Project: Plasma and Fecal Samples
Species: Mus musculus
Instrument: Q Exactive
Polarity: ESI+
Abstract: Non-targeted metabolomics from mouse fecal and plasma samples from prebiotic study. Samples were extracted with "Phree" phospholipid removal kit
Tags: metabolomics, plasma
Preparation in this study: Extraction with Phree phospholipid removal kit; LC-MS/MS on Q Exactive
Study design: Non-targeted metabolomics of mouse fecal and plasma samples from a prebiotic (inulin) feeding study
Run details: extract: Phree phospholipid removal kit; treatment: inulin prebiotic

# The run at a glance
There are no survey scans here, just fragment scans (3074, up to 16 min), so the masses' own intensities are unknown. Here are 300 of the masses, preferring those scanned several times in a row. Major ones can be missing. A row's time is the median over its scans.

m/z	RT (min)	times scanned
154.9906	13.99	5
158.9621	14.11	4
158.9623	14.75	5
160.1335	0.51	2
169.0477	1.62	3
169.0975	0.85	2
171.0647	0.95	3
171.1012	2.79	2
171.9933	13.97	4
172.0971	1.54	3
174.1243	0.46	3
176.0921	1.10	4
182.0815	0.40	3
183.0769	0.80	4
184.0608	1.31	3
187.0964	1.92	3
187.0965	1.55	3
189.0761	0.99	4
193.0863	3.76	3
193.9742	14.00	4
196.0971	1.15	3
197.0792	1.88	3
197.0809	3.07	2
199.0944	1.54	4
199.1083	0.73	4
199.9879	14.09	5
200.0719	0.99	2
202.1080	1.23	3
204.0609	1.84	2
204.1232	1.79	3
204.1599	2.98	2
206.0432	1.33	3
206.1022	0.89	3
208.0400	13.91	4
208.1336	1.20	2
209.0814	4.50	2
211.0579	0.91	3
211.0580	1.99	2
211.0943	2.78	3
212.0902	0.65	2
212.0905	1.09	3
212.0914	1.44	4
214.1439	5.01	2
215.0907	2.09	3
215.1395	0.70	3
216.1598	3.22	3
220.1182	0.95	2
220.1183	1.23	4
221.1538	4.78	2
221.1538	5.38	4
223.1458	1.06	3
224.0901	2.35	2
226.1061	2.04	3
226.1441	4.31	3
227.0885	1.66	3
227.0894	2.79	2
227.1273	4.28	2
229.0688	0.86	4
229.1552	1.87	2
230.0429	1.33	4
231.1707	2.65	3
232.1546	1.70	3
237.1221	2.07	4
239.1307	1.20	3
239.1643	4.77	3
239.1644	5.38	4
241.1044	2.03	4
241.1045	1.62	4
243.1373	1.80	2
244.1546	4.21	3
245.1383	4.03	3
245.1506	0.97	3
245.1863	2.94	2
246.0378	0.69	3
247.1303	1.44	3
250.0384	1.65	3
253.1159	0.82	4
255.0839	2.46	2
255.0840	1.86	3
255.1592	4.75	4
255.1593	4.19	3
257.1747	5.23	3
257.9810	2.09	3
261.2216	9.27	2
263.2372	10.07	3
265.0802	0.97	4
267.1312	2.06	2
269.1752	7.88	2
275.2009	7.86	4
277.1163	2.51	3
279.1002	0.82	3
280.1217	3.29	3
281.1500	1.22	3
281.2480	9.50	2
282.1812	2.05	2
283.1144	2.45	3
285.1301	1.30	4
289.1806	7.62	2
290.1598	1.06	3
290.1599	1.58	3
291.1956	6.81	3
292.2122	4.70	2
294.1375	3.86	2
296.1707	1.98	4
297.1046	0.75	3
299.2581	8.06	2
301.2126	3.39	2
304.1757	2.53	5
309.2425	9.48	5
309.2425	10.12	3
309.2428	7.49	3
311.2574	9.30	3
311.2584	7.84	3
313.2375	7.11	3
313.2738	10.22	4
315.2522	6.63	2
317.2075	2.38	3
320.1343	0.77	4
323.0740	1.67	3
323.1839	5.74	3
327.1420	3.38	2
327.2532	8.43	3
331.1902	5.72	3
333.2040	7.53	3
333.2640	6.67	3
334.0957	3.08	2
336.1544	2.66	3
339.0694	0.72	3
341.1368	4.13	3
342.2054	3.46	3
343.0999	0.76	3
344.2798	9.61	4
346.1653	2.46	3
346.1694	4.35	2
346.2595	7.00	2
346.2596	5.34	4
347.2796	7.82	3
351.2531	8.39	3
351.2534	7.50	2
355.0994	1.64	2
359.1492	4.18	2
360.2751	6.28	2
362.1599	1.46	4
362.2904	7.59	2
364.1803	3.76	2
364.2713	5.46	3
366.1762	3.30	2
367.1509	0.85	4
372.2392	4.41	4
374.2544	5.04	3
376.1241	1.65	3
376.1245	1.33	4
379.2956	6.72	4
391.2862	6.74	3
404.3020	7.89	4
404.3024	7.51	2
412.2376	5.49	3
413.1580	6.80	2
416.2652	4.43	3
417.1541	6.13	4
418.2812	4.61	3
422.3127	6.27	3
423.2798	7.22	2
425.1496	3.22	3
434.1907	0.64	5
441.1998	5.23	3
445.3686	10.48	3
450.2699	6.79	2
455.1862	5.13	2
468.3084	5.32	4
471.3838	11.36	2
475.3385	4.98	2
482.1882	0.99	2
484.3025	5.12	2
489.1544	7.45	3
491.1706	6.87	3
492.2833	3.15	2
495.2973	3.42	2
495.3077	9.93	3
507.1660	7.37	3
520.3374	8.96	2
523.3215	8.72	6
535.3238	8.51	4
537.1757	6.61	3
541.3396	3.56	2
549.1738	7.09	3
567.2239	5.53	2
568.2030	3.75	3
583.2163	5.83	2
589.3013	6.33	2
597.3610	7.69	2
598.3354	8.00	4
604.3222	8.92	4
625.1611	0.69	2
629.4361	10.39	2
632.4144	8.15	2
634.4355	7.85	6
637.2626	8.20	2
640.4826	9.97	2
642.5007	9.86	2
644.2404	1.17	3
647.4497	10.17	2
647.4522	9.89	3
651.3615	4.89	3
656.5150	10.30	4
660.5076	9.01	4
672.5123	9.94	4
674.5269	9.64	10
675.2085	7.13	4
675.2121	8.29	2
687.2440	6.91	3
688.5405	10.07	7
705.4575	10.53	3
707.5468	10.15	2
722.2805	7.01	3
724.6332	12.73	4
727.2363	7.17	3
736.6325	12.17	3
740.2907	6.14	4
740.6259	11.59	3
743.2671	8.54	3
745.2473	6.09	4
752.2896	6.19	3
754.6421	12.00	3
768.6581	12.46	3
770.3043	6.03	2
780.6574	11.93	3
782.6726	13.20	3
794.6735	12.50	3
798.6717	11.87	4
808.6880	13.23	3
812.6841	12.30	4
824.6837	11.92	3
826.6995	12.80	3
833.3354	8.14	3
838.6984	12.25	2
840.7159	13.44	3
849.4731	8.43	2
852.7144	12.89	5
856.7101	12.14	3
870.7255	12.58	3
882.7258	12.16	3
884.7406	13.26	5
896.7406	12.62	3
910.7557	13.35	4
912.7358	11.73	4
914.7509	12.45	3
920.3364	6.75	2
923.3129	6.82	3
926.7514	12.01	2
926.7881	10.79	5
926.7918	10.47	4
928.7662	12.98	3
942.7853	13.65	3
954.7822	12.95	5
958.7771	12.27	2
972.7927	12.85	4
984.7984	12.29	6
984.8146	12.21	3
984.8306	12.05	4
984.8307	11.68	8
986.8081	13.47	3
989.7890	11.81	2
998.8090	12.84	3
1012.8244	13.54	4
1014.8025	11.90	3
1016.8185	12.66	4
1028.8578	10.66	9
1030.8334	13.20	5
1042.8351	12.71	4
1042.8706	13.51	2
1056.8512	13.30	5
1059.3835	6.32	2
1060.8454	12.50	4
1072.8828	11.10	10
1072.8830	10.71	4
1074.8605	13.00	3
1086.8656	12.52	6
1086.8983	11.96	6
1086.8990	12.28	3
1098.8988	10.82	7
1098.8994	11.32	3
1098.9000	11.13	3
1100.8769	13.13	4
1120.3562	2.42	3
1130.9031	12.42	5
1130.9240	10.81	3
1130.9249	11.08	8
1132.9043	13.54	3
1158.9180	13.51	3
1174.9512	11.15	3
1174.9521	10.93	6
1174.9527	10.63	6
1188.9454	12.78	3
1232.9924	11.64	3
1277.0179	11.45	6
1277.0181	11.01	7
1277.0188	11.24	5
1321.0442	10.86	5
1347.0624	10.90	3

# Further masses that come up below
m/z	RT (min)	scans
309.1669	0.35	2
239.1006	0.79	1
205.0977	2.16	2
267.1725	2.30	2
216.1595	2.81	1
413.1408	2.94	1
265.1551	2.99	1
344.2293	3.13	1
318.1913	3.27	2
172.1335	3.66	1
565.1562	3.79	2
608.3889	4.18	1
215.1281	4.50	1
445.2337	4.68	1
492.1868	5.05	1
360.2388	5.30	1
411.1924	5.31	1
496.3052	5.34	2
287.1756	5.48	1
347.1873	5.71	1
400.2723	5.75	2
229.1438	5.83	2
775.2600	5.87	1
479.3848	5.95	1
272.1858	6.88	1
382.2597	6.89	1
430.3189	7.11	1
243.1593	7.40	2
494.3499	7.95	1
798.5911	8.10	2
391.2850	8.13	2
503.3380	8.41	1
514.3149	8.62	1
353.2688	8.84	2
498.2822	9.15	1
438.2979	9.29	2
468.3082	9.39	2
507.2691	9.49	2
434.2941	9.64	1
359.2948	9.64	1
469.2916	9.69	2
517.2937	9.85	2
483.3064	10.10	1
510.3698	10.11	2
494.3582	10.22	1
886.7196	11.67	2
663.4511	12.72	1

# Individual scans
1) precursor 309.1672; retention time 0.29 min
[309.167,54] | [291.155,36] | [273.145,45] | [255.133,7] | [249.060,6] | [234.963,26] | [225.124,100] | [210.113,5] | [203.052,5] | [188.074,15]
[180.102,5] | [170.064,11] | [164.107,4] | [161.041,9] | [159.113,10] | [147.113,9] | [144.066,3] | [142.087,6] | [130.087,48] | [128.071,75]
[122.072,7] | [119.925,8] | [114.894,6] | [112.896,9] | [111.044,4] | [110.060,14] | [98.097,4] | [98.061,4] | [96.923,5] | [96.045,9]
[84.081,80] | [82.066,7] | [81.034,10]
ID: [M+H]+ of C12H24N2O7. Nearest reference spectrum fructosyl-lysine, NC(CCCCNCC(=O)C(O)C(O)C(O)CO)C(=O)O; the fit is partial, so an isomer is as likely. Compound class: Organic acids and derivatives / Carboxylic acids and derivatives.
Peak formulas, by exact mass:
- 309.167 precursor
- 291.155 C12H23N2O6+ loss of H2O
- 273.145 C12H21N2O5+ loss of 2 H2O
- 255.133 C12H19N2O4+ loss of 3 H2O
- 225.124 C11H17N2O3+
- 180.102 C10H14NO2+
- 164.107 C10H14NO+
- 159.113 C7H15N2O2+ loss of C5H10O5
- 147.113 C6H15N2O2+ loss of C6H10O5
- 144.066 C6H10NO3+ loss of C6H15NO4
- 130.087 C6H12NO2+ loss of C6H13NO5
- 128.071 C6H10NO2+ loss of C6H15NO5
- 111.044 C6H7O2+
- 110.060 C6H8NO+
- 98.097 C6H12N+
- 98.061 C5H8NO+
- 96.045 C5H6NO+
- 84.081 C5H10N+
- 82.066 C5H8N+
- 81.034 C5H5O+

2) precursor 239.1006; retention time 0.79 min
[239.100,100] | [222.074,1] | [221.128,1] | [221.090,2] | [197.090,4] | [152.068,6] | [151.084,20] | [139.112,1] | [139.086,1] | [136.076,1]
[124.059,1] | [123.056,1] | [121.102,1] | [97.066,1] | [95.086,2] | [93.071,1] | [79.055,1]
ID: Likely 2,5-Bis(acetylamino)pentanoic acid, CC(=O)NCCCC(NC(C)=O)C(=O)O (C9H16N2O4, [M+Na]+). Class: Carboxylic acids and derivatives.
Ranked candidates for C9H16N2O4 [M+Na]+:
- 0.88 2,5-Bis(acetylamino)pentanoic acid, CC(=O)NCCCC(NC(C)=O)C(=O)O
- 0.12 not listed
Peak formulas, by exact mass:
- 239.100 precursor
- 221.090 C9H14N2NaO3+ loss of H2O
- 197.090 C7H14N2NaO3+ loss of C2H2O
- 152.068 C6H11NNaO2+ loss of C3H5NO2
- 151.084 C6H12N2NaO+ loss of C3H4O3
- 139.086 C7H11N2O+ loss of C2H5NaO3
- 136.076 C8H10NO+
- 123.056 C6H7N2O+
- 121.102 C9H13+ loss of H3N2NaO4
- 95.086 C7H11+ loss of C2H5N2NaO4
- 93.071 C7H9+ loss of C2H7N2NaO4

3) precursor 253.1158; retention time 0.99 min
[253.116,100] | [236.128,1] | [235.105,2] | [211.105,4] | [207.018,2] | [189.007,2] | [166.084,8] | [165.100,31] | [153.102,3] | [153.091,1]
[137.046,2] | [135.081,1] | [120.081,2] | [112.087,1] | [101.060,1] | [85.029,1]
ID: Tentatively N,N'-Diacetyl-lysine, CC(=O)NCCCCC(NC(C)=O)C(=O)O (C10H18N2O4, [M+Na]+). Class: Carboxylic acids and derivatives.
Ranked candidates for C10H18N2O4 [M+Na]+:
- 0.68 N,N'-Diacetyl-lysine, CC(=O)NCCCCC(NC(C)=O)C(=O)O
- 0.32 not listed
Peak formulas, by exact mass:
- 253.116 precursor
- 235.105 C10H16N2NaO3+ loss of H2O
- 211.105 C8H16N2NaO3+ loss of C2H2O
- 166.084 C7H13NNaO2+ loss of C3H5NO2
- 165.100 C7H14N2NaO+ loss of C3H4O3
- 153.102 C8H13N2O+ loss of C2H5NaO3
- 120.081 C8H10N+
- 101.060 C5H9O2+ loss of C5H9N2NaO2

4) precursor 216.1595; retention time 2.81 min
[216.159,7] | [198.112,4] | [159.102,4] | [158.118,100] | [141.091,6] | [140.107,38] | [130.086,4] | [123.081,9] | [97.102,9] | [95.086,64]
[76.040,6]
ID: Tentatively CC(=O)CC(C)NCCCCCC(=O)O (C11H21NO3, [M+H]+).
Ranked candidates for C11H21NO3 [M+H]+:
- 0.53 CC(=O)CC(C)NCCCCCC(=O)O
- 0.47 not listed
Peak formulas, by exact mass:
- 216.159 precursor
- 159.102 C8H15O3+ loss of C3H7N
- 158.118 C8H16NO2+ loss of C3H6O
- 141.091 C8H13O2+ loss of C3H9NO
- 140.107 C8H14NO+ loss of C3H8O2
- 123.081 C8H11O+
- 97.102 C7H13+ loss of C4H9NO3
- 95.086 C7H11+ loss of C4H11NO3
- 76.040 C2H6NO2+ loss of C9H16O

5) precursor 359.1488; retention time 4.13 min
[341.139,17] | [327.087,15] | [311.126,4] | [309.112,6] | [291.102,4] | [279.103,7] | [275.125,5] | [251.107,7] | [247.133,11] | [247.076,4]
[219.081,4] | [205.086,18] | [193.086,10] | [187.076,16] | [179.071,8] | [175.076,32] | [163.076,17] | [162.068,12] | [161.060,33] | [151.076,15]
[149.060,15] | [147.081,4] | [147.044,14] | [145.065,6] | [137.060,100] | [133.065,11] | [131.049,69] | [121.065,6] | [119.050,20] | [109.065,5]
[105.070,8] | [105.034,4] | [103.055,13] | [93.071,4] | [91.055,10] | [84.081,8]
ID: Tentatively COc1cc(C(O)C(CO)Oc2ccc(C=CCO)cc2OC)ccc1O (C20H24O7, [M+H-H2O]+).
Ranked candidates for C20H24O7 [M+H-H2O]+:
- 0.57 COc1cc(C(O)C(CO)Oc2ccc(C=CCO)cc2OC)ccc1O
- 0.43 not listed
Peak formulas, by exact mass:
- 341.139 C20H21O5+ loss of H2O
- 309.112 C19H17O4+
- 279.103 C18H15O3+
- 251.107 C17H15O2+ loss of C3H8O4
- 247.133 C15H19O3+ loss of C5H4O3
- 205.086 C12H13O3+ loss of C8H10O3
- 193.086 C11H13O3+ loss of C9H10O3
- 187.076 C12H11O2+ loss of C8H12O4
- 179.071 C10H11O3+ loss of C10H12O3
- 175.076 C11H11O2+ loss of C9H12O4
- 163.076 C10H11O2+ loss of C10H12O4
- 162.068 C10H10O2+•
- 161.060 C10H9O2+ loss of C10H14O4
- 151.076 C9H11O2+
- 149.060 C9H9O2+
- 147.081 C10H11O+
- 147.044 C9H7O2+
- 145.065 C10H9O+
- 137.060 C8H9O2+
- 133.065 C9H9O+
- 131.049 C9H7O+
- 121.065 C8H9O+
- 119.050 C8H7O+
- 109.065 C7H9O+
- 105.070 C8H9+
- 103.055 C8H7+
- 93.071 C7H9+
- 91.055 C7H7+

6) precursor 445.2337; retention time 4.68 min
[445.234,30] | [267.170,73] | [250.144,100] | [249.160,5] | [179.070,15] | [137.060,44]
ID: Tentatively JBIR-94, COc1cc(CCC(=O)NCCCCNC(=O)CCc2ccc(O)c(OC)c2)ccc1O (C24H32N2O6, [M+H]+). Class: Phenols.
Ranked candidates for C24H32N2O6 [M+H]+:
- 0.68 JBIR-94, COc1cc(CCC(=O)NCCCCNC(=O)CCc2ccc(O)c(OC)c2)ccc1O
- 0.32 not listed
Peak formulas, by exact mass:
- 445.234 precursor
- 267.170 C14H23N2O3+ loss of C10H10O3
- 250.144 C14H20NO3+ loss of C10H13NO3
- 249.160 C14H21N2O2+ loss of C10H12O4
- 179.070 C10H11O3+
- 137.060 C8H9O2+

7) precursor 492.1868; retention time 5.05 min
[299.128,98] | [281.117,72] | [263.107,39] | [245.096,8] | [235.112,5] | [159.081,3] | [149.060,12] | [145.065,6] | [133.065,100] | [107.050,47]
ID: [M+NH4]+ of C24H26O10; a weak lead is Enterolactone 3''-glucuronide, O=C1OCC(Cc2cccc(OC3OC(C(=O)O)C(O)C(O)C3O)c2)C1Cc1cccc(O)c1 or something close to it. Class: Lignan glycosides.
Ranked candidates for C24H26O10 [M+NH4]+:
- 0.26 Enterolactone 3''-glucuronide, O=C1OCC(Cc2cccc(OC3OC(C(=O)O)C(O)C(O)C3O)c2)C1Cc1cccc(O)c1
- 0.24 Enterolactone 3'-glucuronide, O=C1OCC(Cc2cccc(O)c2)C1Cc1cccc(OC2OC(C(=O)O)C(O)C(O)C2O)c1
- 0.50 not listed
Peak formulas, by exact mass:
- 299.128 C18H19O4+ loss of C6H11NO6
- 281.117 C18H17O3+
- 263.107 C18H15O2+
- 245.096 C18H13O+
- 235.112 C17H15O+
- 149.060 C9H9O2+
- 145.065 C10H9O+
- 133.065 C9H9O+
- 107.050 C7H7O+

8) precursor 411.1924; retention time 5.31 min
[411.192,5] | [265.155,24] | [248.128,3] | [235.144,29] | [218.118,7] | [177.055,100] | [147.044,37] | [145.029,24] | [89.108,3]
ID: Likely COc1cc(C=CC(=O)NCCCCNC(=O)C=Cc2ccc(O)cc2)ccc1O (C23H26N2O5, [M+H]+). Class: Cinnamic acids and derivatives.
Ranked candidates for C23H26N2O5 [M+H]+:
- 0.73 COc1cc(C=CC(=O)NCCCCNC(=O)C=Cc2ccc(O)cc2)ccc1O
- 0.04 Coumaroyl feruloylputrescine, COc1cc(C=CC(=O)N(CCCCN)C(=O)C=Cc2ccc(O)cc2)ccc1O
- 0.23 not listed
Peak formulas, by exact mass:
- 411.192 precursor
- 265.155 C14H21N2O3+ loss of C9H6O2
- 235.144 C13H19N2O2+ loss of C10H8O3
- 218.118 C13H16NO2+ loss of C10H11NO3
- 177.055 C10H9O3+ feruloyl acylium
- 147.044 C9H7O2+ coumaroyl acylium
- 145.029 C9H5O2+

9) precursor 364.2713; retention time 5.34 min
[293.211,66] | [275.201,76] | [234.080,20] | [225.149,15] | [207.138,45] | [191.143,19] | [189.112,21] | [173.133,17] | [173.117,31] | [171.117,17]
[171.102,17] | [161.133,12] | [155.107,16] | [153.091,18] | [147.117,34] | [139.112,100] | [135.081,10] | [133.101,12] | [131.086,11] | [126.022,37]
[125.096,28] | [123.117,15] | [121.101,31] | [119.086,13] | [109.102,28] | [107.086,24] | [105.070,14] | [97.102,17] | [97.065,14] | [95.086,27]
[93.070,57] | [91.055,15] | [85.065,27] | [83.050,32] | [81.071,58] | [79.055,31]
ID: A weak lead: FA 18:1;O4, C18H34O6, [M+NH4]+.
Peak formulas, by exact mass:
- 293.211 C18H29O3+
- 275.201 C18H27O2+
- 191.143 C13H19O+
- 189.112 C9H17O4+ loss of C9H21NO2
- 173.133 C13H17+
- 173.117 C9H17O3+ loss of C9H21NO3
- 171.117 C13H15+
- 171.102 C9H15O3+
- 161.133 C12H17+
- 155.107 C9H15O2+
- 153.091 C9H13O2+
- 147.117 C11H15+
- 139.112 C9H15O+
- 135.081 C9H11O+
- 133.101 C10H13+
- 131.086 C10H11+
- 125.096 C8H13O+
- 123.117 C9H15+
- 121.101 C9H13+
- 119.086 C9H11+
- 109.102 C8H13+
- 107.086 C8H11+
- 105.070 C8H9+
- 97.102 C7H13+
- 97.065 C6H9O+
- 95.086 C7H11+
- 93.070 C7H9+
- 91.055 C7H7+
- 85.065 C5H9O+
- 83.050 C5H7O+
- 81.071 C6H9+
- 79.055 C6H7+

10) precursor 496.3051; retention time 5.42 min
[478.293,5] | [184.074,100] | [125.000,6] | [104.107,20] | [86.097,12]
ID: Lipid PC 15:0 (C23H46NO8P, [M+H]+); chains and positions are not fixed.
Peak formulas, by exact mass:
- 478.293 C23H45NO7P+ loss of H2O
- 184.074 C5H15NO4P+
- 125.000 C2H6O4P+
- 104.107 C5H14NO+
- 86.097 C5H12N+

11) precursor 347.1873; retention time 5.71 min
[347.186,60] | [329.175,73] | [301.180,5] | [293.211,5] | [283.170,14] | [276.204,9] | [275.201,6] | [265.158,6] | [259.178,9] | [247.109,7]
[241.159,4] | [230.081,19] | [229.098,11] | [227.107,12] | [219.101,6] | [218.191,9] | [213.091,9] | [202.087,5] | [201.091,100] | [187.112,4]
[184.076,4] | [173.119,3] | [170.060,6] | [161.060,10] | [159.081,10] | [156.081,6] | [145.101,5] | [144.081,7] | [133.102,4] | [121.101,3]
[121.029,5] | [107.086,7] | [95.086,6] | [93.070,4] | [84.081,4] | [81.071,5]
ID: [M+H]+ of C20H26O5; a weak lead is CC(O)(CO)c1ccc2c(c1)C(=O)CC1C(C)(C(=O)O)CCCC21C or something close to it. Class: Prenol lipids.
Ranked candidates for C20H26O5 [M+H]+:
- 0.25 CC(O)(CO)c1ccc2c(c1)C(=O)CC1C(C)(C(=O)O)CCCC21C
- 0.75 not listed
Peak formulas, by exact mass:
- 347.186 precursor
- 329.175 C20H25O4+ loss of H2O
- 301.180 C19H25O3+ loss of CH2O2
- 283.170 C19H23O2+ loss of CH2O2 + H2O
- 275.201 C18H27O2+ loss of C2O3
- 265.158 C19H21O+
- 241.159 C17H21O+ loss of C3H6O4
- 227.107 C15H15O2+ loss of C5H12O3
- 219.101 C13H15O3+ loss of C7H12O2
- 213.091 C14H13O2+ loss of C6H14O3
- 201.091 C13H13O2+ loss of C7H14O3
- 187.112 C13H15O+ loss of C7H12O4
- 161.060 C10H9O2+ loss of C10H18O3
- 159.081 C11H11O+ loss of C9H16O4
- 145.101 C11H13+
- 133.102 C10H13+
- 121.029 C7H5O2+
- 107.086 C8H11+
- 95.086 C7H11+
- 81.071 C6H9+

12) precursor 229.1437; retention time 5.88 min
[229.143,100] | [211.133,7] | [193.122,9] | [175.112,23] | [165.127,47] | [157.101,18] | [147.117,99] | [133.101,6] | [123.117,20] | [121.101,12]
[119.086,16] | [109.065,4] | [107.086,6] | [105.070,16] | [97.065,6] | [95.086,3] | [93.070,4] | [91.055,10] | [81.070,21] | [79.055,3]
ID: Tentative: FA 12:2;O2 (C12H20O4, [M+H]+). Compound class: fatty acid.
Peak formulas, by exact mass:
- 229.143 precursor
- 193.122 C12H17O2+ loss of 2 H2O
- 175.112 C12H15O+ loss of 3 H2O
- 165.127 C11H17O+ loss of CH2O2 + H2O
- 157.101 C12H13+
- 147.117 C11H15+
- 133.101 C10H13+
- 123.117 C9H15+ loss of C3H6O4
- 121.101 C9H13+ loss of C3H8O4
- 119.086 C9H11+
- 109.065 C7H9O+ loss of C5H12O3
- 107.086 C8H11+ loss of C4H10O4
- 105.070 C8H9+
- 97.065 C6H9O+ loss of C6H12O3
- 95.086 C7H11+ loss of C5H10O4
- 93.070 C7H9+ loss of C5H12O4
- 91.055 C7H7+
- 81.070 C6H9+ loss of C6H12O4
- 79.055 C6H7+ loss of C6H14O4

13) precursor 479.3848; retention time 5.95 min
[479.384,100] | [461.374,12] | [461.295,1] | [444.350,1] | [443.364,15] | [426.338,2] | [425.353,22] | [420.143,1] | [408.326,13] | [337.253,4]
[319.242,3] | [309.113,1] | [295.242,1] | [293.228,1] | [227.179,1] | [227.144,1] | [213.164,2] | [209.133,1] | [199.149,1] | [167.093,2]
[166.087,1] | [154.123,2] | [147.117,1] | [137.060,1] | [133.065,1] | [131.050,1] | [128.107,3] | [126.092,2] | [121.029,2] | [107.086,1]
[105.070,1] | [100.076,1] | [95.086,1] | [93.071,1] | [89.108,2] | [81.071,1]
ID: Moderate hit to Putrescine-CA, C12CC(O)C3(C)C(C(C)CCC(=O)NCCCCN)CCC3C1C(O)CC1CC(O)CCC12C; C28H50N2O4 as [M+H]+. The formula is firmer than the structure.
Peak formulas, by exact mass:
- 479.384 precursor
- 461.374 C28H49N2O3+ loss of H2O
- 444.350 C28H46NO3+ loss of H2O + NH3
- 443.364 C28H47N2O2+ loss of 2 H2O
- 426.338 C28H44NO2+ loss of 2 H2O + NH3
- 425.353 C28H45N2O+ loss of 3 H2O
- 408.326 C28H42NO+
- 227.144 C16H19O+
- 213.164 C16H21+
- 209.133 C16H17+
- 199.149 C15H19+
- 154.123 C9H16NO+
- 147.117 C11H15+
- 128.107 C7H14NO+
- 126.092 C7H12NO+
- 107.086 C8H11+
- 105.070 C8H9+
- 100.076 C5H10NO+
- 95.086 C7H11+
- 89.108 C4H13N2+

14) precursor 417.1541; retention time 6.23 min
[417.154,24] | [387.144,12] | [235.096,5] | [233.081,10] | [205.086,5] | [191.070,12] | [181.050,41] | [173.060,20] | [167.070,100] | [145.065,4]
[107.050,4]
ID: Tentatively Ciwujiatone, COc1cc(C(=O)C2COC(c3cc(OC)c(O)c(OC)c3)C2CO)cc(OC)c1O (C22H26O9, [M+H-H2O]+). Class: Furanoid lignans.
Ranked candidates for C22H26O9 [M+H-H2O]+:
- 0.59 Ciwujiatone, COc1cc(C(=O)C2COC(c3cc(OC)c(O)c(OC)c3)C2CO)cc(OC)c1O
- 0.03 COc1cc(C2OCC3C2COC3(O)c2cc(OC)c(O)c(OC)c2)cc(OC)c1O (in silico)
- 0.38 not listed
Peak formulas, by exact mass:
- 417.154 precursor
- 387.144 C21H23O7+ loss of CH2O
- 235.096 C13H15O4+ loss of C9H10O4
- 233.081 C13H13O4+ loss of C9H12O4
- 205.086 C12H13O3+
- 191.070 C11H11O3+
- 181.050 C9H9O4+
- 173.060 C11H9O2+
- 167.070 C9H11O3+
- 145.065 C10H9O+

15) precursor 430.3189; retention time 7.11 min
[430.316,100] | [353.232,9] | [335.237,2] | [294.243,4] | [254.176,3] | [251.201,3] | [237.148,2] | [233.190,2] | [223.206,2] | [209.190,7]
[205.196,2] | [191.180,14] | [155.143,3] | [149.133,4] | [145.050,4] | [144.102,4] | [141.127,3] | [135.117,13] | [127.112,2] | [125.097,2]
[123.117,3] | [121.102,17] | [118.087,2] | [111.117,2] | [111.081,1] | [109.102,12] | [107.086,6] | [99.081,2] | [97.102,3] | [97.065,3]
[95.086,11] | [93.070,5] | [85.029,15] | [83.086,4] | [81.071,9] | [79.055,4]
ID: acylcarnitine; CAR 16:1;O2; C23H43NO6; [M+H]+.
Peak formulas, by exact mass:
- 430.316 precursor
- 353.232 C20H33O5+
- 294.243 C18H32NO2+ loss of C5H12O4
- 254.176 C14H24NO3+ loss of C9H20O3
- 251.201 C16H27O2+ loss of C7H17NO4
- 233.190 C16H25O+
- 223.206 C15H27O+
- 209.190 C14H25O+
- 205.196 C15H25+
- 191.180 C14H23+
- 155.143 C10H19O+
- 149.133 C11H17+
- 145.050 C6H9O4+
- 144.102 C7H14NO2+
- 141.127 C9H17O+
- 135.117 C10H15+
- 127.112 C8H15O+
- 125.097 C8H13O+
- 123.117 C9H15+
- 121.102 C9H13+
- 118.087 C5H12NO2+
- 111.117 C8H15+
- 111.081 C7H11O+
- 109.102 C8H13+
- 107.086 C8H11+
- 99.081 C6H11O+
- 97.102 C7H13+
- 97.065 C6H9O+
- 95.086 C7H11+
- 93.070 C7H9+
- 85.029 C4H5O2+
- 83.086 C6H11+
- 81.071 C6H9+
- 79.055 C6H7+

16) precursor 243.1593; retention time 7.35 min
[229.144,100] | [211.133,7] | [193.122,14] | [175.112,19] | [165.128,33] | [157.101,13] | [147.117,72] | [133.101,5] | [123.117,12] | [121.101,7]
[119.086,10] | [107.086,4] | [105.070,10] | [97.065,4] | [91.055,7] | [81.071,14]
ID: A weak lead: FA 12:2;O2 methyl ester, C13H22O4, [M+H]+.
Peak formulas, by exact mass:
- 229.144 C12H21O4+ loss of CH2
- 211.133 C12H19O3+ loss of CH4O
- 193.122 C12H17O2+
- 175.112 C12H15O+
- 165.128 C11H17O+ loss of C2H6O3
- 157.101 C12H13+
- 147.117 C11H15+
- 133.101 C10H13+
- 123.117 C9H15+ loss of C4H8O4
- 121.101 C9H13+ loss of C4H10O4
- 119.086 C9H11+
- 107.086 C8H11+ loss of C5H12O4
- 105.070 C8H9+
- 97.065 C6H9O+ loss of C7H14O3
- 91.055 C7H7+
- 81.071 C6H9+ loss of C7H14O4

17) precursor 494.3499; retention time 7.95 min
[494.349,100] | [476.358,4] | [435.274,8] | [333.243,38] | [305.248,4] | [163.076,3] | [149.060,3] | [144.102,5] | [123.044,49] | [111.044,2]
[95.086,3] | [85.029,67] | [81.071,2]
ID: CAR 21:4;O2, C28H47NO6, [M+H]+; acylcarnitine by its class-specific fragments.
Peak formulas, by exact mass:
- 494.349 precursor
- 435.274 C25H39O6+ loss of C3H9N
- 333.243 C21H33O3+ loss of C7H15NO3
- 305.248 C20H33O2+ loss of C8H15NO4
- 163.076 C10H11O2+
- 144.102 C7H14NO2+
- 123.044 C7H7O2+
- 85.029 C4H5O2+

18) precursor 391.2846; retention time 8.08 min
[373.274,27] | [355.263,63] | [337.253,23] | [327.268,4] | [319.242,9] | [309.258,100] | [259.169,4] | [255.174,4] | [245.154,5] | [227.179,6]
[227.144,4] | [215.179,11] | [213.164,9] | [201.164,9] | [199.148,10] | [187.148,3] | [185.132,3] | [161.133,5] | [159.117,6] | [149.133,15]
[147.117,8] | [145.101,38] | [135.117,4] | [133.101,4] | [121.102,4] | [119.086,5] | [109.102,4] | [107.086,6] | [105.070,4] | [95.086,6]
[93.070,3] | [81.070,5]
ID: C24H38O4, seen as [M+H]+. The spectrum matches 12-Ketolithocholic acid, CC12CCC(O)CC1CCC1C2CC(=O)C2(C)C(C(C)CCC(=O)O)CCC12 (MSI level 2). Isomers are not excluded. Belongs to Lipids and lipid-like molecules / Steroids and steroid derivatives.
Peak formulas, by exact mass:
- 373.274 C24H37O3+ loss of H2O
- 355.263 C24H35O2+ loss of 2 H2O
- 337.253 C24H33O+ loss of 3 H2O
- 327.268 C23H35O+ loss of CH2O2 + H2O
- 319.242 C24H31+
- 309.258 C23H33+
- 259.169 C17H23O2+ loss of C7H16O2
- 245.154 C16H21O2+ loss of C8H18O2
- 227.179 C17H23+ loss of C7H16O4
- 215.179 C16H23+ loss of C8H16O4
- 213.164 C16H21+ loss of C8H18O4
- 201.164 C15H21+ loss of C9H18O4
- 199.148 C15H19+ loss of C9H20O4
- 187.148 C14H19+
- 185.132 C14H17+
- 161.133 C12H17+
- 159.117 C12H15+
- 149.133 C11H17+
- 147.117 C11H15+
- 145.101 C11H13+
- 135.117 C10H15+
- 133.101 C10H13+
- 121.102 C9H13+
- 119.086 C9H11+
- 109.102 C8H13+
- 107.086 C8H11+
- 105.070 C8H9+
- 95.086 C7H11+
- 93.070 C7H9+
- 81.070 C6H9+

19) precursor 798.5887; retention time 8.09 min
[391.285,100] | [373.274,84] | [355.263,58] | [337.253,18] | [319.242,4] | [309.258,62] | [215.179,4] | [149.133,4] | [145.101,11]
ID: Appears at about the same time as scan 18, and the two masses fit one molecule, C24H38O4, as [M+H]+ there and [2M+NH4]+ here. Likely 12-Ketolithocholic acid, CC(CCC(=O)O)C1CCC2C3CCC4CC(O)CCC4(C)C3CC(=O)C12C or a close isomer (C24H38O4, [2M+NH4]+). Class: Steroids and steroid derivatives. Another ion of the same compound would help confirm this.
Peak formulas, by exact mass:
- 391.285 C24H39O4+
- 373.274 C24H37O3+
- 355.263 C24H35O2+
- 337.253 C24H33O+
- 319.242 C24H31+
- 309.258 C23H33+
- 215.179 C16H23+
- 145.101 C11H13+

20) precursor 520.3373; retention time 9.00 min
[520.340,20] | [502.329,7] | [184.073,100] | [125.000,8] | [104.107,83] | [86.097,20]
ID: Fragments are those of a lysophosphatidylcholine. Mass fits LPC 18:2, C26H50NO7P, as [M+H]+. The chain is known only by its carbons and double bonds.
Peak formulas, by exact mass:
- 520.340 precursor
- 502.329 C26H49NO6P+ loss of H2O
- 184.073 C5H15NO4P+
- 125.000 C2H6O4P+
- 104.107 C5H14NO+
- 86.097 C5H12N+

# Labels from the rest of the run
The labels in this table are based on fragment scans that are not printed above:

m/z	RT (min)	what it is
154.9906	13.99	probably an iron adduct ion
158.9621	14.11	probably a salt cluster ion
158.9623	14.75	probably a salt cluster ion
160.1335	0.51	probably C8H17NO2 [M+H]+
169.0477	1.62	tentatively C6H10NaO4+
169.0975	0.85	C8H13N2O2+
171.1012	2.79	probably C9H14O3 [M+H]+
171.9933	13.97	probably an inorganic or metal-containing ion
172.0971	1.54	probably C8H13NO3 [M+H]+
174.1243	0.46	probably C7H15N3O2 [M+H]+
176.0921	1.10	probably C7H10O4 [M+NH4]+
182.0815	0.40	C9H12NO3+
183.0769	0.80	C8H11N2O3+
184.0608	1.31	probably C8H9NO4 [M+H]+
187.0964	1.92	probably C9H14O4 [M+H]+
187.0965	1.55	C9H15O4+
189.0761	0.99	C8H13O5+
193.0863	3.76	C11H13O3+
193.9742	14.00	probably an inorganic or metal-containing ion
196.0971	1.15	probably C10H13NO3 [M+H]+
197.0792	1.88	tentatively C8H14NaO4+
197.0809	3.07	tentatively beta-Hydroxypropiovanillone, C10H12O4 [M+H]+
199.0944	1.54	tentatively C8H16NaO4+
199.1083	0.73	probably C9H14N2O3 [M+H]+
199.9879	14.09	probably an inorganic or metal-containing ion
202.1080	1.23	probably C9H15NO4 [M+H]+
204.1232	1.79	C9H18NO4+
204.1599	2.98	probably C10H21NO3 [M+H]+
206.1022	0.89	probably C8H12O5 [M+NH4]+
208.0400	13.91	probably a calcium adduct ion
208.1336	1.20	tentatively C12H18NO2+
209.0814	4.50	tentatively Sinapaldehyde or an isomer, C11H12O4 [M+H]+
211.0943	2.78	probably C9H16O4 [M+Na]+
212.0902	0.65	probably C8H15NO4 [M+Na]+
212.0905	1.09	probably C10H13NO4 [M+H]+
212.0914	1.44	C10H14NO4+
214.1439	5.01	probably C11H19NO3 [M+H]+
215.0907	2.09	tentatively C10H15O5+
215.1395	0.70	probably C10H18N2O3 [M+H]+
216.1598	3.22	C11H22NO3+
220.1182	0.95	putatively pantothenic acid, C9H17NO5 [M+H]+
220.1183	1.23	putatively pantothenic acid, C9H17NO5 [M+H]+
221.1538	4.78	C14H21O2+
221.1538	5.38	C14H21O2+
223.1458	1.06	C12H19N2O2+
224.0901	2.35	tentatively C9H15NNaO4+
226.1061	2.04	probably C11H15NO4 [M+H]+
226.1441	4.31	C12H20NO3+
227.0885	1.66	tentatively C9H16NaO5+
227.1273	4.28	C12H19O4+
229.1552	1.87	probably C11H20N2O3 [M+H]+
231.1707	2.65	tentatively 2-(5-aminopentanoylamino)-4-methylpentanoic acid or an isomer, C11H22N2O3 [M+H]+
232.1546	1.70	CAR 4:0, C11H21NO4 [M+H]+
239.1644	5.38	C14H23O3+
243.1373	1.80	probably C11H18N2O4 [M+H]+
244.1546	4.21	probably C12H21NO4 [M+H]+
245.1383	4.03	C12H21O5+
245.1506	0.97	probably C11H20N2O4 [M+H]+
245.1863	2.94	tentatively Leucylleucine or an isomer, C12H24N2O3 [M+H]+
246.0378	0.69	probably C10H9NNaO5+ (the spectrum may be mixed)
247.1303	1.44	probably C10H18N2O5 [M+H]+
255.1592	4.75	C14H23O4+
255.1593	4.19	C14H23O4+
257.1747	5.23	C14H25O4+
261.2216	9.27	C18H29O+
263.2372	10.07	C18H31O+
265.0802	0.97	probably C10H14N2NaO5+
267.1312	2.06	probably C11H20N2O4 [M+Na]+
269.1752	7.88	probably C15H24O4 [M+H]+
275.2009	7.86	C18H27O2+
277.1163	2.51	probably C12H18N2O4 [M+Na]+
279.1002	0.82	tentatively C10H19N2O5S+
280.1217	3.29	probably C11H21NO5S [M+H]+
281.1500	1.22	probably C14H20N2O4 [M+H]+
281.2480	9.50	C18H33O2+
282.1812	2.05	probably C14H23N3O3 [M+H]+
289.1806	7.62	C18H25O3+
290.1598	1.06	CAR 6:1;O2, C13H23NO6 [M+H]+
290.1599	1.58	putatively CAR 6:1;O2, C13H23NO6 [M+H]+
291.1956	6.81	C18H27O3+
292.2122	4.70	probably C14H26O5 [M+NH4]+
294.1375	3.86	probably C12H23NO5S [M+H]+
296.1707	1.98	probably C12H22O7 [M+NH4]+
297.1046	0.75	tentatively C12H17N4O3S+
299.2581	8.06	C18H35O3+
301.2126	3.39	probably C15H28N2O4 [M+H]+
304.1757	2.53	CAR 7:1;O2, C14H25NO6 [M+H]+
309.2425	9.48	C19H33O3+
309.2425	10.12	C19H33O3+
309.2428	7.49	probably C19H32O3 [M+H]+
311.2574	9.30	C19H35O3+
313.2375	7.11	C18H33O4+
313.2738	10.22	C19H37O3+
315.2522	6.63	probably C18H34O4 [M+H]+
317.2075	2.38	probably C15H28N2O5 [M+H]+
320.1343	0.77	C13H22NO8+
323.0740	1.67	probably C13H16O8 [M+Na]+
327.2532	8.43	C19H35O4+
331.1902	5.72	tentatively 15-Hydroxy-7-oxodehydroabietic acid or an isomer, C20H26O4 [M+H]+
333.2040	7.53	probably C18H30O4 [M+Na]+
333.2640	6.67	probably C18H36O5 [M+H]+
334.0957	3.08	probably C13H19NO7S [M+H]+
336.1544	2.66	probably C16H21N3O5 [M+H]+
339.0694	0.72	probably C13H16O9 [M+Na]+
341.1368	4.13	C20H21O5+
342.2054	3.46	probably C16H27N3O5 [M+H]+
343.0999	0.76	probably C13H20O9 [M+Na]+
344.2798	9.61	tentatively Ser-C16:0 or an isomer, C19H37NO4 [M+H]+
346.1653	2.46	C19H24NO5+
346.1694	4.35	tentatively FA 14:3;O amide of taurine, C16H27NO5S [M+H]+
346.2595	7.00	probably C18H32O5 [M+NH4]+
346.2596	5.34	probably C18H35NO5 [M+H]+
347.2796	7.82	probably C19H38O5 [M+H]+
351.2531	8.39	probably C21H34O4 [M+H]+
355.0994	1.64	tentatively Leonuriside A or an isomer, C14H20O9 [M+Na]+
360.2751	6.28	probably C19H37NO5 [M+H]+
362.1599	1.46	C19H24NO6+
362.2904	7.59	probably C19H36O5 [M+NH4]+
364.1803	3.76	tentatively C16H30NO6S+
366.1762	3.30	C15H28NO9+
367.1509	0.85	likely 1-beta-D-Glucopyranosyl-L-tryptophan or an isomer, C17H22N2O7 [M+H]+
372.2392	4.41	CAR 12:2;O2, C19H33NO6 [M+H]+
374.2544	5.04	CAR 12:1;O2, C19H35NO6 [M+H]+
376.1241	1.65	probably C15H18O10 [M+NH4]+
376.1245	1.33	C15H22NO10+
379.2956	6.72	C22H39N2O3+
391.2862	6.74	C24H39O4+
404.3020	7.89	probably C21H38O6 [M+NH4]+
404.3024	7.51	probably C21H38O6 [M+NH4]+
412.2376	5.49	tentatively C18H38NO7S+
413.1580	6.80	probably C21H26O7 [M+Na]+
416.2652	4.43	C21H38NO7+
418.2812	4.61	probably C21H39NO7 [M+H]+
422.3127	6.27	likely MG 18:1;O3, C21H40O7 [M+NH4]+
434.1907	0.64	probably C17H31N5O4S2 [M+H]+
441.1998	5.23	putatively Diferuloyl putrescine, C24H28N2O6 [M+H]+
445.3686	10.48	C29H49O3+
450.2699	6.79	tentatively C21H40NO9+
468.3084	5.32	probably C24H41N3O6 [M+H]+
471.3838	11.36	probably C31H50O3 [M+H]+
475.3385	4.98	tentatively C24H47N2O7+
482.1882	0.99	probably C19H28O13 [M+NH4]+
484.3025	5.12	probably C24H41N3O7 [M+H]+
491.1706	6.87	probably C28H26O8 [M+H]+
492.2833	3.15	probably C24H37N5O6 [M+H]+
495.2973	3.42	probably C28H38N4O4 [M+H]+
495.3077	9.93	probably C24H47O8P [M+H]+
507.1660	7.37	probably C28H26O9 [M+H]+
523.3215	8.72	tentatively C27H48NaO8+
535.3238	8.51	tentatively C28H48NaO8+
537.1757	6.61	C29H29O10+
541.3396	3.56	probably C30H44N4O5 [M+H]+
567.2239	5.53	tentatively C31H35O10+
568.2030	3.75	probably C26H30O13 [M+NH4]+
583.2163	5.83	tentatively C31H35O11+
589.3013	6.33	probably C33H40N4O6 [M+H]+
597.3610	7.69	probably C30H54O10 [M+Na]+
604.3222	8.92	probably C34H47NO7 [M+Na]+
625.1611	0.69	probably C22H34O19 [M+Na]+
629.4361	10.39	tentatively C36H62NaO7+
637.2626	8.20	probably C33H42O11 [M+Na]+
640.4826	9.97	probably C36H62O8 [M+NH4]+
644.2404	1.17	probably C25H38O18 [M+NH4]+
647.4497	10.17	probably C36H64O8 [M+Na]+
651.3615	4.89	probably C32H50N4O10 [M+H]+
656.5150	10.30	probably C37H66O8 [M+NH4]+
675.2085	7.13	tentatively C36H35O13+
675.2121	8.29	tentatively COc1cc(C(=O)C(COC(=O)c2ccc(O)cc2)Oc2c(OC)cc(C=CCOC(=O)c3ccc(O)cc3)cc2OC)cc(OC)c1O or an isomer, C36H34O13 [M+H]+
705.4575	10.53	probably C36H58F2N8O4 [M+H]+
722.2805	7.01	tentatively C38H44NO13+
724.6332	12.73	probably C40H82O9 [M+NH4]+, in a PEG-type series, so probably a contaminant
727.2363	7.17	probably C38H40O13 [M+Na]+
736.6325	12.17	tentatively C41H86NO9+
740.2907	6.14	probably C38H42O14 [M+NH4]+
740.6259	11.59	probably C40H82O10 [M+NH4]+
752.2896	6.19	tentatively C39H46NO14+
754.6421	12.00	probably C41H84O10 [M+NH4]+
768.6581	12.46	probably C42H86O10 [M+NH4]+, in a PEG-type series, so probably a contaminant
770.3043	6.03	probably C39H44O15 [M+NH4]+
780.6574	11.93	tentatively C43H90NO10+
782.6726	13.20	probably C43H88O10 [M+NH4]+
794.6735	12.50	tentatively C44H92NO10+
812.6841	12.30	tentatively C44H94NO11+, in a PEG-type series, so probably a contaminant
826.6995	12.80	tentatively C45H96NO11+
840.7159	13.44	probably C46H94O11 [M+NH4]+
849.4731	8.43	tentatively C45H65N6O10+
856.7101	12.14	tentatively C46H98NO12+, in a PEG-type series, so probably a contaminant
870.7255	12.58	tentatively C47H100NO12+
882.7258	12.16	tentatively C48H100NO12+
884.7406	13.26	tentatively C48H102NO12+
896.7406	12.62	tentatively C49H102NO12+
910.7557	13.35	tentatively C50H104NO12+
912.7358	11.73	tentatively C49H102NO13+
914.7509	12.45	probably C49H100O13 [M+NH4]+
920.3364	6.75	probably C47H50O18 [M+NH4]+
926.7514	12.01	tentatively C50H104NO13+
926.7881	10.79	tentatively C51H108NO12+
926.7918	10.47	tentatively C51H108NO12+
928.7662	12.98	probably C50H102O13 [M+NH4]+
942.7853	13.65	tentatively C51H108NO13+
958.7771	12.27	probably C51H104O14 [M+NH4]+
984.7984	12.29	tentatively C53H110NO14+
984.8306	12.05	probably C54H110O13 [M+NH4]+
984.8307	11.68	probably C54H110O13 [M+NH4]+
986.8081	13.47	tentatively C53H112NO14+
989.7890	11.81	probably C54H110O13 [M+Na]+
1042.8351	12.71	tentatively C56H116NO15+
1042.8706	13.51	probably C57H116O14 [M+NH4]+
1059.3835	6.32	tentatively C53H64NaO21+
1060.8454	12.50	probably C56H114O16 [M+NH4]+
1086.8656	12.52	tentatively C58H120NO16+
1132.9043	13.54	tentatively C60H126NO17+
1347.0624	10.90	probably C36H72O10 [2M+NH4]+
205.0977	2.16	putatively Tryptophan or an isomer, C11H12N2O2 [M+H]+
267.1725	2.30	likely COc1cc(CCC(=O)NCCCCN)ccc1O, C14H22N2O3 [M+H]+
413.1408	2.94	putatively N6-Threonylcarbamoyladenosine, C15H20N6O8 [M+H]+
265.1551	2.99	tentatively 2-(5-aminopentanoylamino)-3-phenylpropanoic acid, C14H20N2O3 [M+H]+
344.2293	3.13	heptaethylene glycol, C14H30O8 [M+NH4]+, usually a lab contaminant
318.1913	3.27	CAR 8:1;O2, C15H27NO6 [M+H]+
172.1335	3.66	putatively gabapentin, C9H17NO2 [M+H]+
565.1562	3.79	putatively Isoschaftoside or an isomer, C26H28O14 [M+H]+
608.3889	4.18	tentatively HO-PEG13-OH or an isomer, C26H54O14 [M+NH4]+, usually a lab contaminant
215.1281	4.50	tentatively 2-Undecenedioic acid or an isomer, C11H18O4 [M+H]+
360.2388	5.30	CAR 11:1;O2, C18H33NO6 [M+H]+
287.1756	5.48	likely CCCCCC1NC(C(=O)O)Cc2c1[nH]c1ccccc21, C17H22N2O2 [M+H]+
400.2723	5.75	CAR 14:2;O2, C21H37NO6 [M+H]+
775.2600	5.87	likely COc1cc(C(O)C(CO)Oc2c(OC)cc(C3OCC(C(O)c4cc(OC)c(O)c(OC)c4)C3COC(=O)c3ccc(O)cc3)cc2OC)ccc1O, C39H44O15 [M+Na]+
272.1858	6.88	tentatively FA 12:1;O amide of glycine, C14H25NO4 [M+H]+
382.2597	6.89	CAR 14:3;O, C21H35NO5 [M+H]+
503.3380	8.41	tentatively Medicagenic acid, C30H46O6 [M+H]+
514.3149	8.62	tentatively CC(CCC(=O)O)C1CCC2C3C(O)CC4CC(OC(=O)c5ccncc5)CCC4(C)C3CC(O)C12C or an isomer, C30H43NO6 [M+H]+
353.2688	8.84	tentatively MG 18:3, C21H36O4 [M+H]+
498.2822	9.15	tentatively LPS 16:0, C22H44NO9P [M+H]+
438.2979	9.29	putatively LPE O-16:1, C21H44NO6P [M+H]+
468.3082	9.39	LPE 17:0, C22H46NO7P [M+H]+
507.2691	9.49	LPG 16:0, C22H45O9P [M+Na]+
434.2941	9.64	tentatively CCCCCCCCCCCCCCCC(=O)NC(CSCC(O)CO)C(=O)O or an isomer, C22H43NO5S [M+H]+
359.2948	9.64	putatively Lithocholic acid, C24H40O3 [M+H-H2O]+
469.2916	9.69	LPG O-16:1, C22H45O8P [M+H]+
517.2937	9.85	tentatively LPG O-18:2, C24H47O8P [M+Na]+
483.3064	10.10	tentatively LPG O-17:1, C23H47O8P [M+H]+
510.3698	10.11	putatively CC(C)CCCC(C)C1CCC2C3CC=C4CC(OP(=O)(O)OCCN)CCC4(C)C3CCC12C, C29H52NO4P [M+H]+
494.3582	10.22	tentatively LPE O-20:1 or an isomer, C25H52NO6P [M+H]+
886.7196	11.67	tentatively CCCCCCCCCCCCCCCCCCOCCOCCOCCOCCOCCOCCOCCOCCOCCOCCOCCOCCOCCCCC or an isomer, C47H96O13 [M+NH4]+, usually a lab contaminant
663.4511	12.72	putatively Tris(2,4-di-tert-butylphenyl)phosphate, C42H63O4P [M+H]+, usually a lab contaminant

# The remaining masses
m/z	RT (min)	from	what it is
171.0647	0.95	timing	probably [M+H-H2O]+ of the molecule that gives 206.1022 (C8H12O5)
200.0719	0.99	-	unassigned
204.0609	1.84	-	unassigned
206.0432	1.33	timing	probably [M+Na]+ of the molecule that gives 184.0608 (C8H9NO4)
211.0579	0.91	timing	probably [M+Na]+ of the molecule that gives 206.1022 (C8H12O5)
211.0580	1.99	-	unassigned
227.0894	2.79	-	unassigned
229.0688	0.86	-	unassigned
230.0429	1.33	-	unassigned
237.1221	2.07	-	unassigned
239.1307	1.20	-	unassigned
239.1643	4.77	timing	probably [M+H-2H2O]+ of the molecule that gives 292.2122 (C14H26O5)
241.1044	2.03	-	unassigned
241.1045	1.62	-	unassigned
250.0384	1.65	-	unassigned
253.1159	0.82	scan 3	tentatively N,N'-Diacetyl-lysine, C10H18N2O4 [M+Na]+
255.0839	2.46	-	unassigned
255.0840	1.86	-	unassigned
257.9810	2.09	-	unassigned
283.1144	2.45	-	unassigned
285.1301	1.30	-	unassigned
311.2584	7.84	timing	probably [M+H-2H2O]+ of the molecule that gives 347.2796 (C19H38O5)
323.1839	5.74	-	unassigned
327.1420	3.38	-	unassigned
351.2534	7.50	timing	probably [M+H-2H2O]+ of the molecule that gives 404.3024 (C21H38O6)
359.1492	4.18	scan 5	tentatively COc1cc(C(O)C(CO)Oc2ccc(C=CCO)cc2OC)ccc1O, C20H24O7 [M+H-H2O]+
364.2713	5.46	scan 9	tentatively FA 18:1;O4, C18H34O6 [M+NH4]+
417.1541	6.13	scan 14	tentatively Ciwujiatone, C22H26O9 [M+H-H2O]+
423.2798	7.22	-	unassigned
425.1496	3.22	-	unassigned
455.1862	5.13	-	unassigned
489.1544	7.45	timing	probably [M+H-H2O]+ of the molecule that gives 507.1660 (C28H26O9)
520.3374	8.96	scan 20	LPC 18:2, C26H50NO7P [M+H]+
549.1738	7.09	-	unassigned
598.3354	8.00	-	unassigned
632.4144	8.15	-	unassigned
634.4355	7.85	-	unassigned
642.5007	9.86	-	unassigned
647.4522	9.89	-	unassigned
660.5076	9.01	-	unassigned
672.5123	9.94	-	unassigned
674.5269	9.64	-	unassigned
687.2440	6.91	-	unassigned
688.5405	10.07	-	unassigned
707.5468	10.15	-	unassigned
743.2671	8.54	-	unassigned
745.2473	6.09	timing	probably [M+Na]+ of the molecule that gives 740.2907 (C38H42O14)
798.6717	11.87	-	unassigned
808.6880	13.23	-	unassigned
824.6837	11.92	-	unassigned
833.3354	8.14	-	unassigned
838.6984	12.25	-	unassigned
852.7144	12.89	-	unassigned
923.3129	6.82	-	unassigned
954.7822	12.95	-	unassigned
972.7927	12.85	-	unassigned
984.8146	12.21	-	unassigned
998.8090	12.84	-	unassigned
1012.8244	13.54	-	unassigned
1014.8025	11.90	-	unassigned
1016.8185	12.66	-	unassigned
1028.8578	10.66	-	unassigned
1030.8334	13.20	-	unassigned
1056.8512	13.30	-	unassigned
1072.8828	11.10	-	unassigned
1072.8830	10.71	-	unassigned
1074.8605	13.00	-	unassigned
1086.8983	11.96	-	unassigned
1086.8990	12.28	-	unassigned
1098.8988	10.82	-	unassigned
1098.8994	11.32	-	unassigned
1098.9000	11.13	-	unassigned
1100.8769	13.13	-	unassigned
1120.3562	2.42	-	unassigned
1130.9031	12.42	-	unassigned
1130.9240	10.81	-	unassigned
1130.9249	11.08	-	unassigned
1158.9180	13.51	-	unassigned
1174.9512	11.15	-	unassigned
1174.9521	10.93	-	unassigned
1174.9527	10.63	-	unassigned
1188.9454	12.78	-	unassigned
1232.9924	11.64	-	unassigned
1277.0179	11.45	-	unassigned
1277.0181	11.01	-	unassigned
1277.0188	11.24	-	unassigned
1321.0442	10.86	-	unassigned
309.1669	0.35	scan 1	tentatively fructosyl-lysine or an isomer, C12H24N2O7 [M+H]+
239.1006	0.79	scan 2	likely 2,5-Bis(acetylamino)pentanoic acid, C9H16N2O4 [M+Na]+
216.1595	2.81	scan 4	tentatively CC(=O)CC(C)NCCCCCC(=O)O, C11H21NO3 [M+H]+
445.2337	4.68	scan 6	tentatively JBIR-94, C24H32N2O6 [M+H]+
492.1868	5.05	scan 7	tentatively Enterolactone 3''-glucuronide or an isomer, C24H26O10 [M+NH4]+
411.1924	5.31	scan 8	likely COc1cc(C=CC(=O)NCCCCNC(=O)C=Cc2ccc(O)cc2)ccc1O, C23H26N2O5 [M+H]+
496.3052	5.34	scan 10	PC 15:0, C23H46NO8P [M+H]+
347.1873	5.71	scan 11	tentatively CC(O)(CO)c1ccc2c(c1)C(=O)CC1C(C)(C(=O)O)CCCC21C or an isomer, C20H26O5 [M+H]+
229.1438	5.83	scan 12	tentatively FA 12:2;O2 or an isomer, C12H20O4 [M+H]+
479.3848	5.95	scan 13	tentatively Putrescine-CA or an isomer, C28H50N2O4 [M+H]+
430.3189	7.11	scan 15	CAR 16:1;O2, C23H43NO6 [M+H]+
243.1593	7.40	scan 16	tentatively FA 12:2;O2 methyl ester, C13H22O4 [M+H]+
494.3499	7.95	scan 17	CAR 21:4;O2, C28H47NO6 [M+H]+
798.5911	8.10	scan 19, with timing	probably [2M+NH4]+ of the molecule that gives 391.2850 (putatively 12-Ketolithocholic acid)
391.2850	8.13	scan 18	putatively 12-Ketolithocholic acid, C24H38O4 [M+H]+

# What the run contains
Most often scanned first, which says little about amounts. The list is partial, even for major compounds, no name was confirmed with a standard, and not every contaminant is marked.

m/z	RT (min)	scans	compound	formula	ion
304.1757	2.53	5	CAR 7:1;O2	C14H25NO6	[M+H]+
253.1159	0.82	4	tentatively N,N'-Diacetyl-lysine	C10H18N2O4	[M+Na]+
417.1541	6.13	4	tentatively Ciwujiatone	C22H26O9	[M+H-H2O]+
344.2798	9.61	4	tentatively Ser-C16:0 or an isomer	C19H37NO4	[M+H]+
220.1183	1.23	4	putatively pantothenic acid	C9H17NO5	[M+H]+
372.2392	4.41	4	CAR 12:2;O2	C19H33NO6	[M+H]+
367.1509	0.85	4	likely 1-beta-D-Glucopyranosyl-L-tryptophan or an isomer	C17H22N2O7	[M+H]+
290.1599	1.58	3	putatively CAR 6:1;O2	C13H23NO6	[M+H]+
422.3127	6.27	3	likely MG 18:1;O3	C21H40O7	[M+NH4]+
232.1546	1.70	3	CAR 4:0	C11H21NO4	[M+H]+
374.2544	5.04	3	CAR 12:1;O2	C19H35NO6	[M+H]+
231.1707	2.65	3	tentatively 2-(5-aminopentanoylamino)-4-methylpentanoic acid or an isomer	C11H22N2O3	[M+H]+
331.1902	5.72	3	tentatively 15-Hydroxy-7-oxodehydroabietic acid or an isomer	C20H26O4	[M+H]+
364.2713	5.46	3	tentatively FA 18:1;O4	C18H34O6	[M+NH4]+
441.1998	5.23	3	putatively Diferuloyl putrescine	C24H28N2O6	[M+H]+
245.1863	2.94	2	tentatively Leucylleucine or an isomer	C12H24N2O3	[M+H]+
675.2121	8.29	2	tentatively COc1cc(C(=O)C(COC(=O)c2ccc(O)cc2)Oc2c(OC)cc(C=CCOC(=O)c3ccc(O)cc3)cc2OC)cc(OC)c1O or an isomer	C36H34O13	[M+H]+
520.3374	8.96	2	LPC 18:2	C26H50NO7P	[M+H]+
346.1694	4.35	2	tentatively FA 14:3;O amide of taurine	C16H27NO5S	[M+H]+
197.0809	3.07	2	tentatively beta-Hydroxypropiovanillone	C10H12O4	[M+H]+
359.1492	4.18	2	tentatively COc1cc(C(O)C(CO)Oc2ccc(C=CCO)cc2OC)ccc1O	C20H24O7	[M+H-H2O]+
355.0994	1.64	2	tentatively Leonuriside A or an isomer	C14H20O9	[M+Na]+
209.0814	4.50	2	tentatively Sinapaldehyde or an isomer	C11H12O4	[M+H]+
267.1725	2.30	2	likely COc1cc(CCC(=O)NCCCCN)ccc1O	C14H22N2O3	[M+H]+
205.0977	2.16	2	putatively Tryptophan or an isomer	C11H12N2O2	[M+H]+
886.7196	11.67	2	tentatively CCCCCCCCCCCCCCCCCCOCCOCCOCCOCCOCCOCCOCCOCCOCCOCCOCCOCCOCCCCC or an isomer, usually a lab contaminant	C47H96O13	[M+NH4]+
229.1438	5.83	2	tentatively FA 12:2;O2 or an isomer	C12H20O4	[M+H]+
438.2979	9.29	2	putatively LPE O-16:1	C21H44NO6P	[M+H]+
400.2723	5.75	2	CAR 14:2;O2	C21H37NO6	[M+H]+
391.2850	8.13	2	putatively 12-Ketolithocholic acid	C24H38O4	[M+H]+
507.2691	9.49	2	LPG 16:0	C22H45O9P	[M+Na]+
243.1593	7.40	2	tentatively FA 12:2;O2 methyl ester	C13H22O4	[M+H]+
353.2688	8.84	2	tentatively MG 18:3	C21H36O4	[M+H]+
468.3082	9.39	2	LPE 17:0	C22H46NO7P	[M+H]+
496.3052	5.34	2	PC 15:0	C23H46NO8P	[M+H]+
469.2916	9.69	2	LPG O-16:1	C22H45O8P	[M+H]+
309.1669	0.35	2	tentatively fructosyl-lysine or an isomer	C12H24N2O7	[M+H]+
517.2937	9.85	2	tentatively LPG O-18:2	C24H47O8P	[M+Na]+
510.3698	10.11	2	putatively CC(C)CCCC(C)C1CCC2C3CC=C4CC(OP(=O)(O)OCCN)CCC4(C)C3CCC12C	C29H52NO4P	[M+H]+
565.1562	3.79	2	putatively Isoschaftoside or an isomer	C26H28O14	[M+H]+
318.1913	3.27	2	CAR 8:1;O2	C15H27NO6	[M+H]+
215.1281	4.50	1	tentatively 2-Undecenedioic acid or an isomer	C11H18O4	[M+H]+
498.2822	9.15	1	tentatively LPS 16:0	C22H44NO9P	[M+H]+
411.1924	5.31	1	likely COc1cc(C=CC(=O)NCCCCNC(=O)C=Cc2ccc(O)cc2)ccc1O	C23H26N2O5	[M+H]+
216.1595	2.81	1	tentatively CC(=O)CC(C)NCCCCCC(=O)O	C11H21NO3	[M+H]+
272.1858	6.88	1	tentatively FA 12:1;O amide of glycine	C14H25NO4	[M+H]+
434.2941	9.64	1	tentatively CCCCCCCCCCCCCCCC(=O)NC(CSCC(O)CO)C(=O)O or an isomer	C22H43NO5S	[M+H]+
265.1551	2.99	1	tentatively 2-(5-aminopentanoylamino)-3-phenylpropanoic acid	C14H20N2O3	[M+H]+
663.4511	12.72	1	putatively Tris(2,4-di-tert-butylphenyl)phosphate, usually a lab contaminant	C42H63O4P	[M+H]+
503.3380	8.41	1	tentatively Medicagenic acid	C30H46O6	[M+H]+
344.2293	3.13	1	heptaethylene glycol, usually a lab contaminant	C14H30O8	[M+NH4]+
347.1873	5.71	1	tentatively CC(O)(CO)c1ccc2c(c1)C(=O)CC1C(C)(C(=O)O)CCCC21C or an isomer	C20H26O5	[M+H]+
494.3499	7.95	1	CAR 21:4;O2	C28H47NO6	[M+H]+
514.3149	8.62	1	tentatively CC(CCC(=O)O)C1CCC2C3C(O)CC4CC(OC(=O)c5ccncc5)CCC4(C)C3CC(O)C12C or an isomer	C30H43NO6	[M+H]+
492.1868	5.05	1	tentatively Enterolactone 3''-glucuronide or an isomer	C24H26O10	[M+NH4]+
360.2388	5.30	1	CAR 11:1;O2	C18H33NO6	[M+H]+
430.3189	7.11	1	CAR 16:1;O2	C23H43NO6	[M+H]+
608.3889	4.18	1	tentatively HO-PEG13-OH or an isomer, usually a lab contaminant	C26H54O14	[M+NH4]+
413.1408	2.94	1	putatively N6-Threonylcarbamoyladenosine	C15H20N6O8	[M+H]+
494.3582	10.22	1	tentatively LPE O-20:1 or an isomer	C25H52NO6P	[M+H]+
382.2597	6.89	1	CAR 14:3;O	C21H35NO5	[M+H]+
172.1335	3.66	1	putatively gabapentin	C9H17NO2	[M+H]+
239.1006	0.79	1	likely 2,5-Bis(acetylamino)pentanoic acid	C9H16N2O4	[M+Na]+
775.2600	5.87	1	likely COc1cc(C(O)C(CO)Oc2c(OC)cc(C3OCC(C(O)c4cc(OC)c(O)c(OC)c4)C3COC(=O)c3ccc(O)cc3)cc2OC)ccc1O	C39H44O15	[M+Na]+
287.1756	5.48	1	likely CCCCCC1NC(C(=O)O)Cc2c1[nH]c1ccccc21	C17H22N2O2	[M+H]+
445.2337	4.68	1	tentatively JBIR-94	C24H32N2O6	[M+H]+
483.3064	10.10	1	tentatively LPG O-17:1	C23H47O8P	[M+H]+
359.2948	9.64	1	putatively Lithocholic acid	C24H40O3	[M+H-H2O]+
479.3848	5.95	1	tentatively Putrescine-CA or an isomer	C28H50N2O4	[M+H]+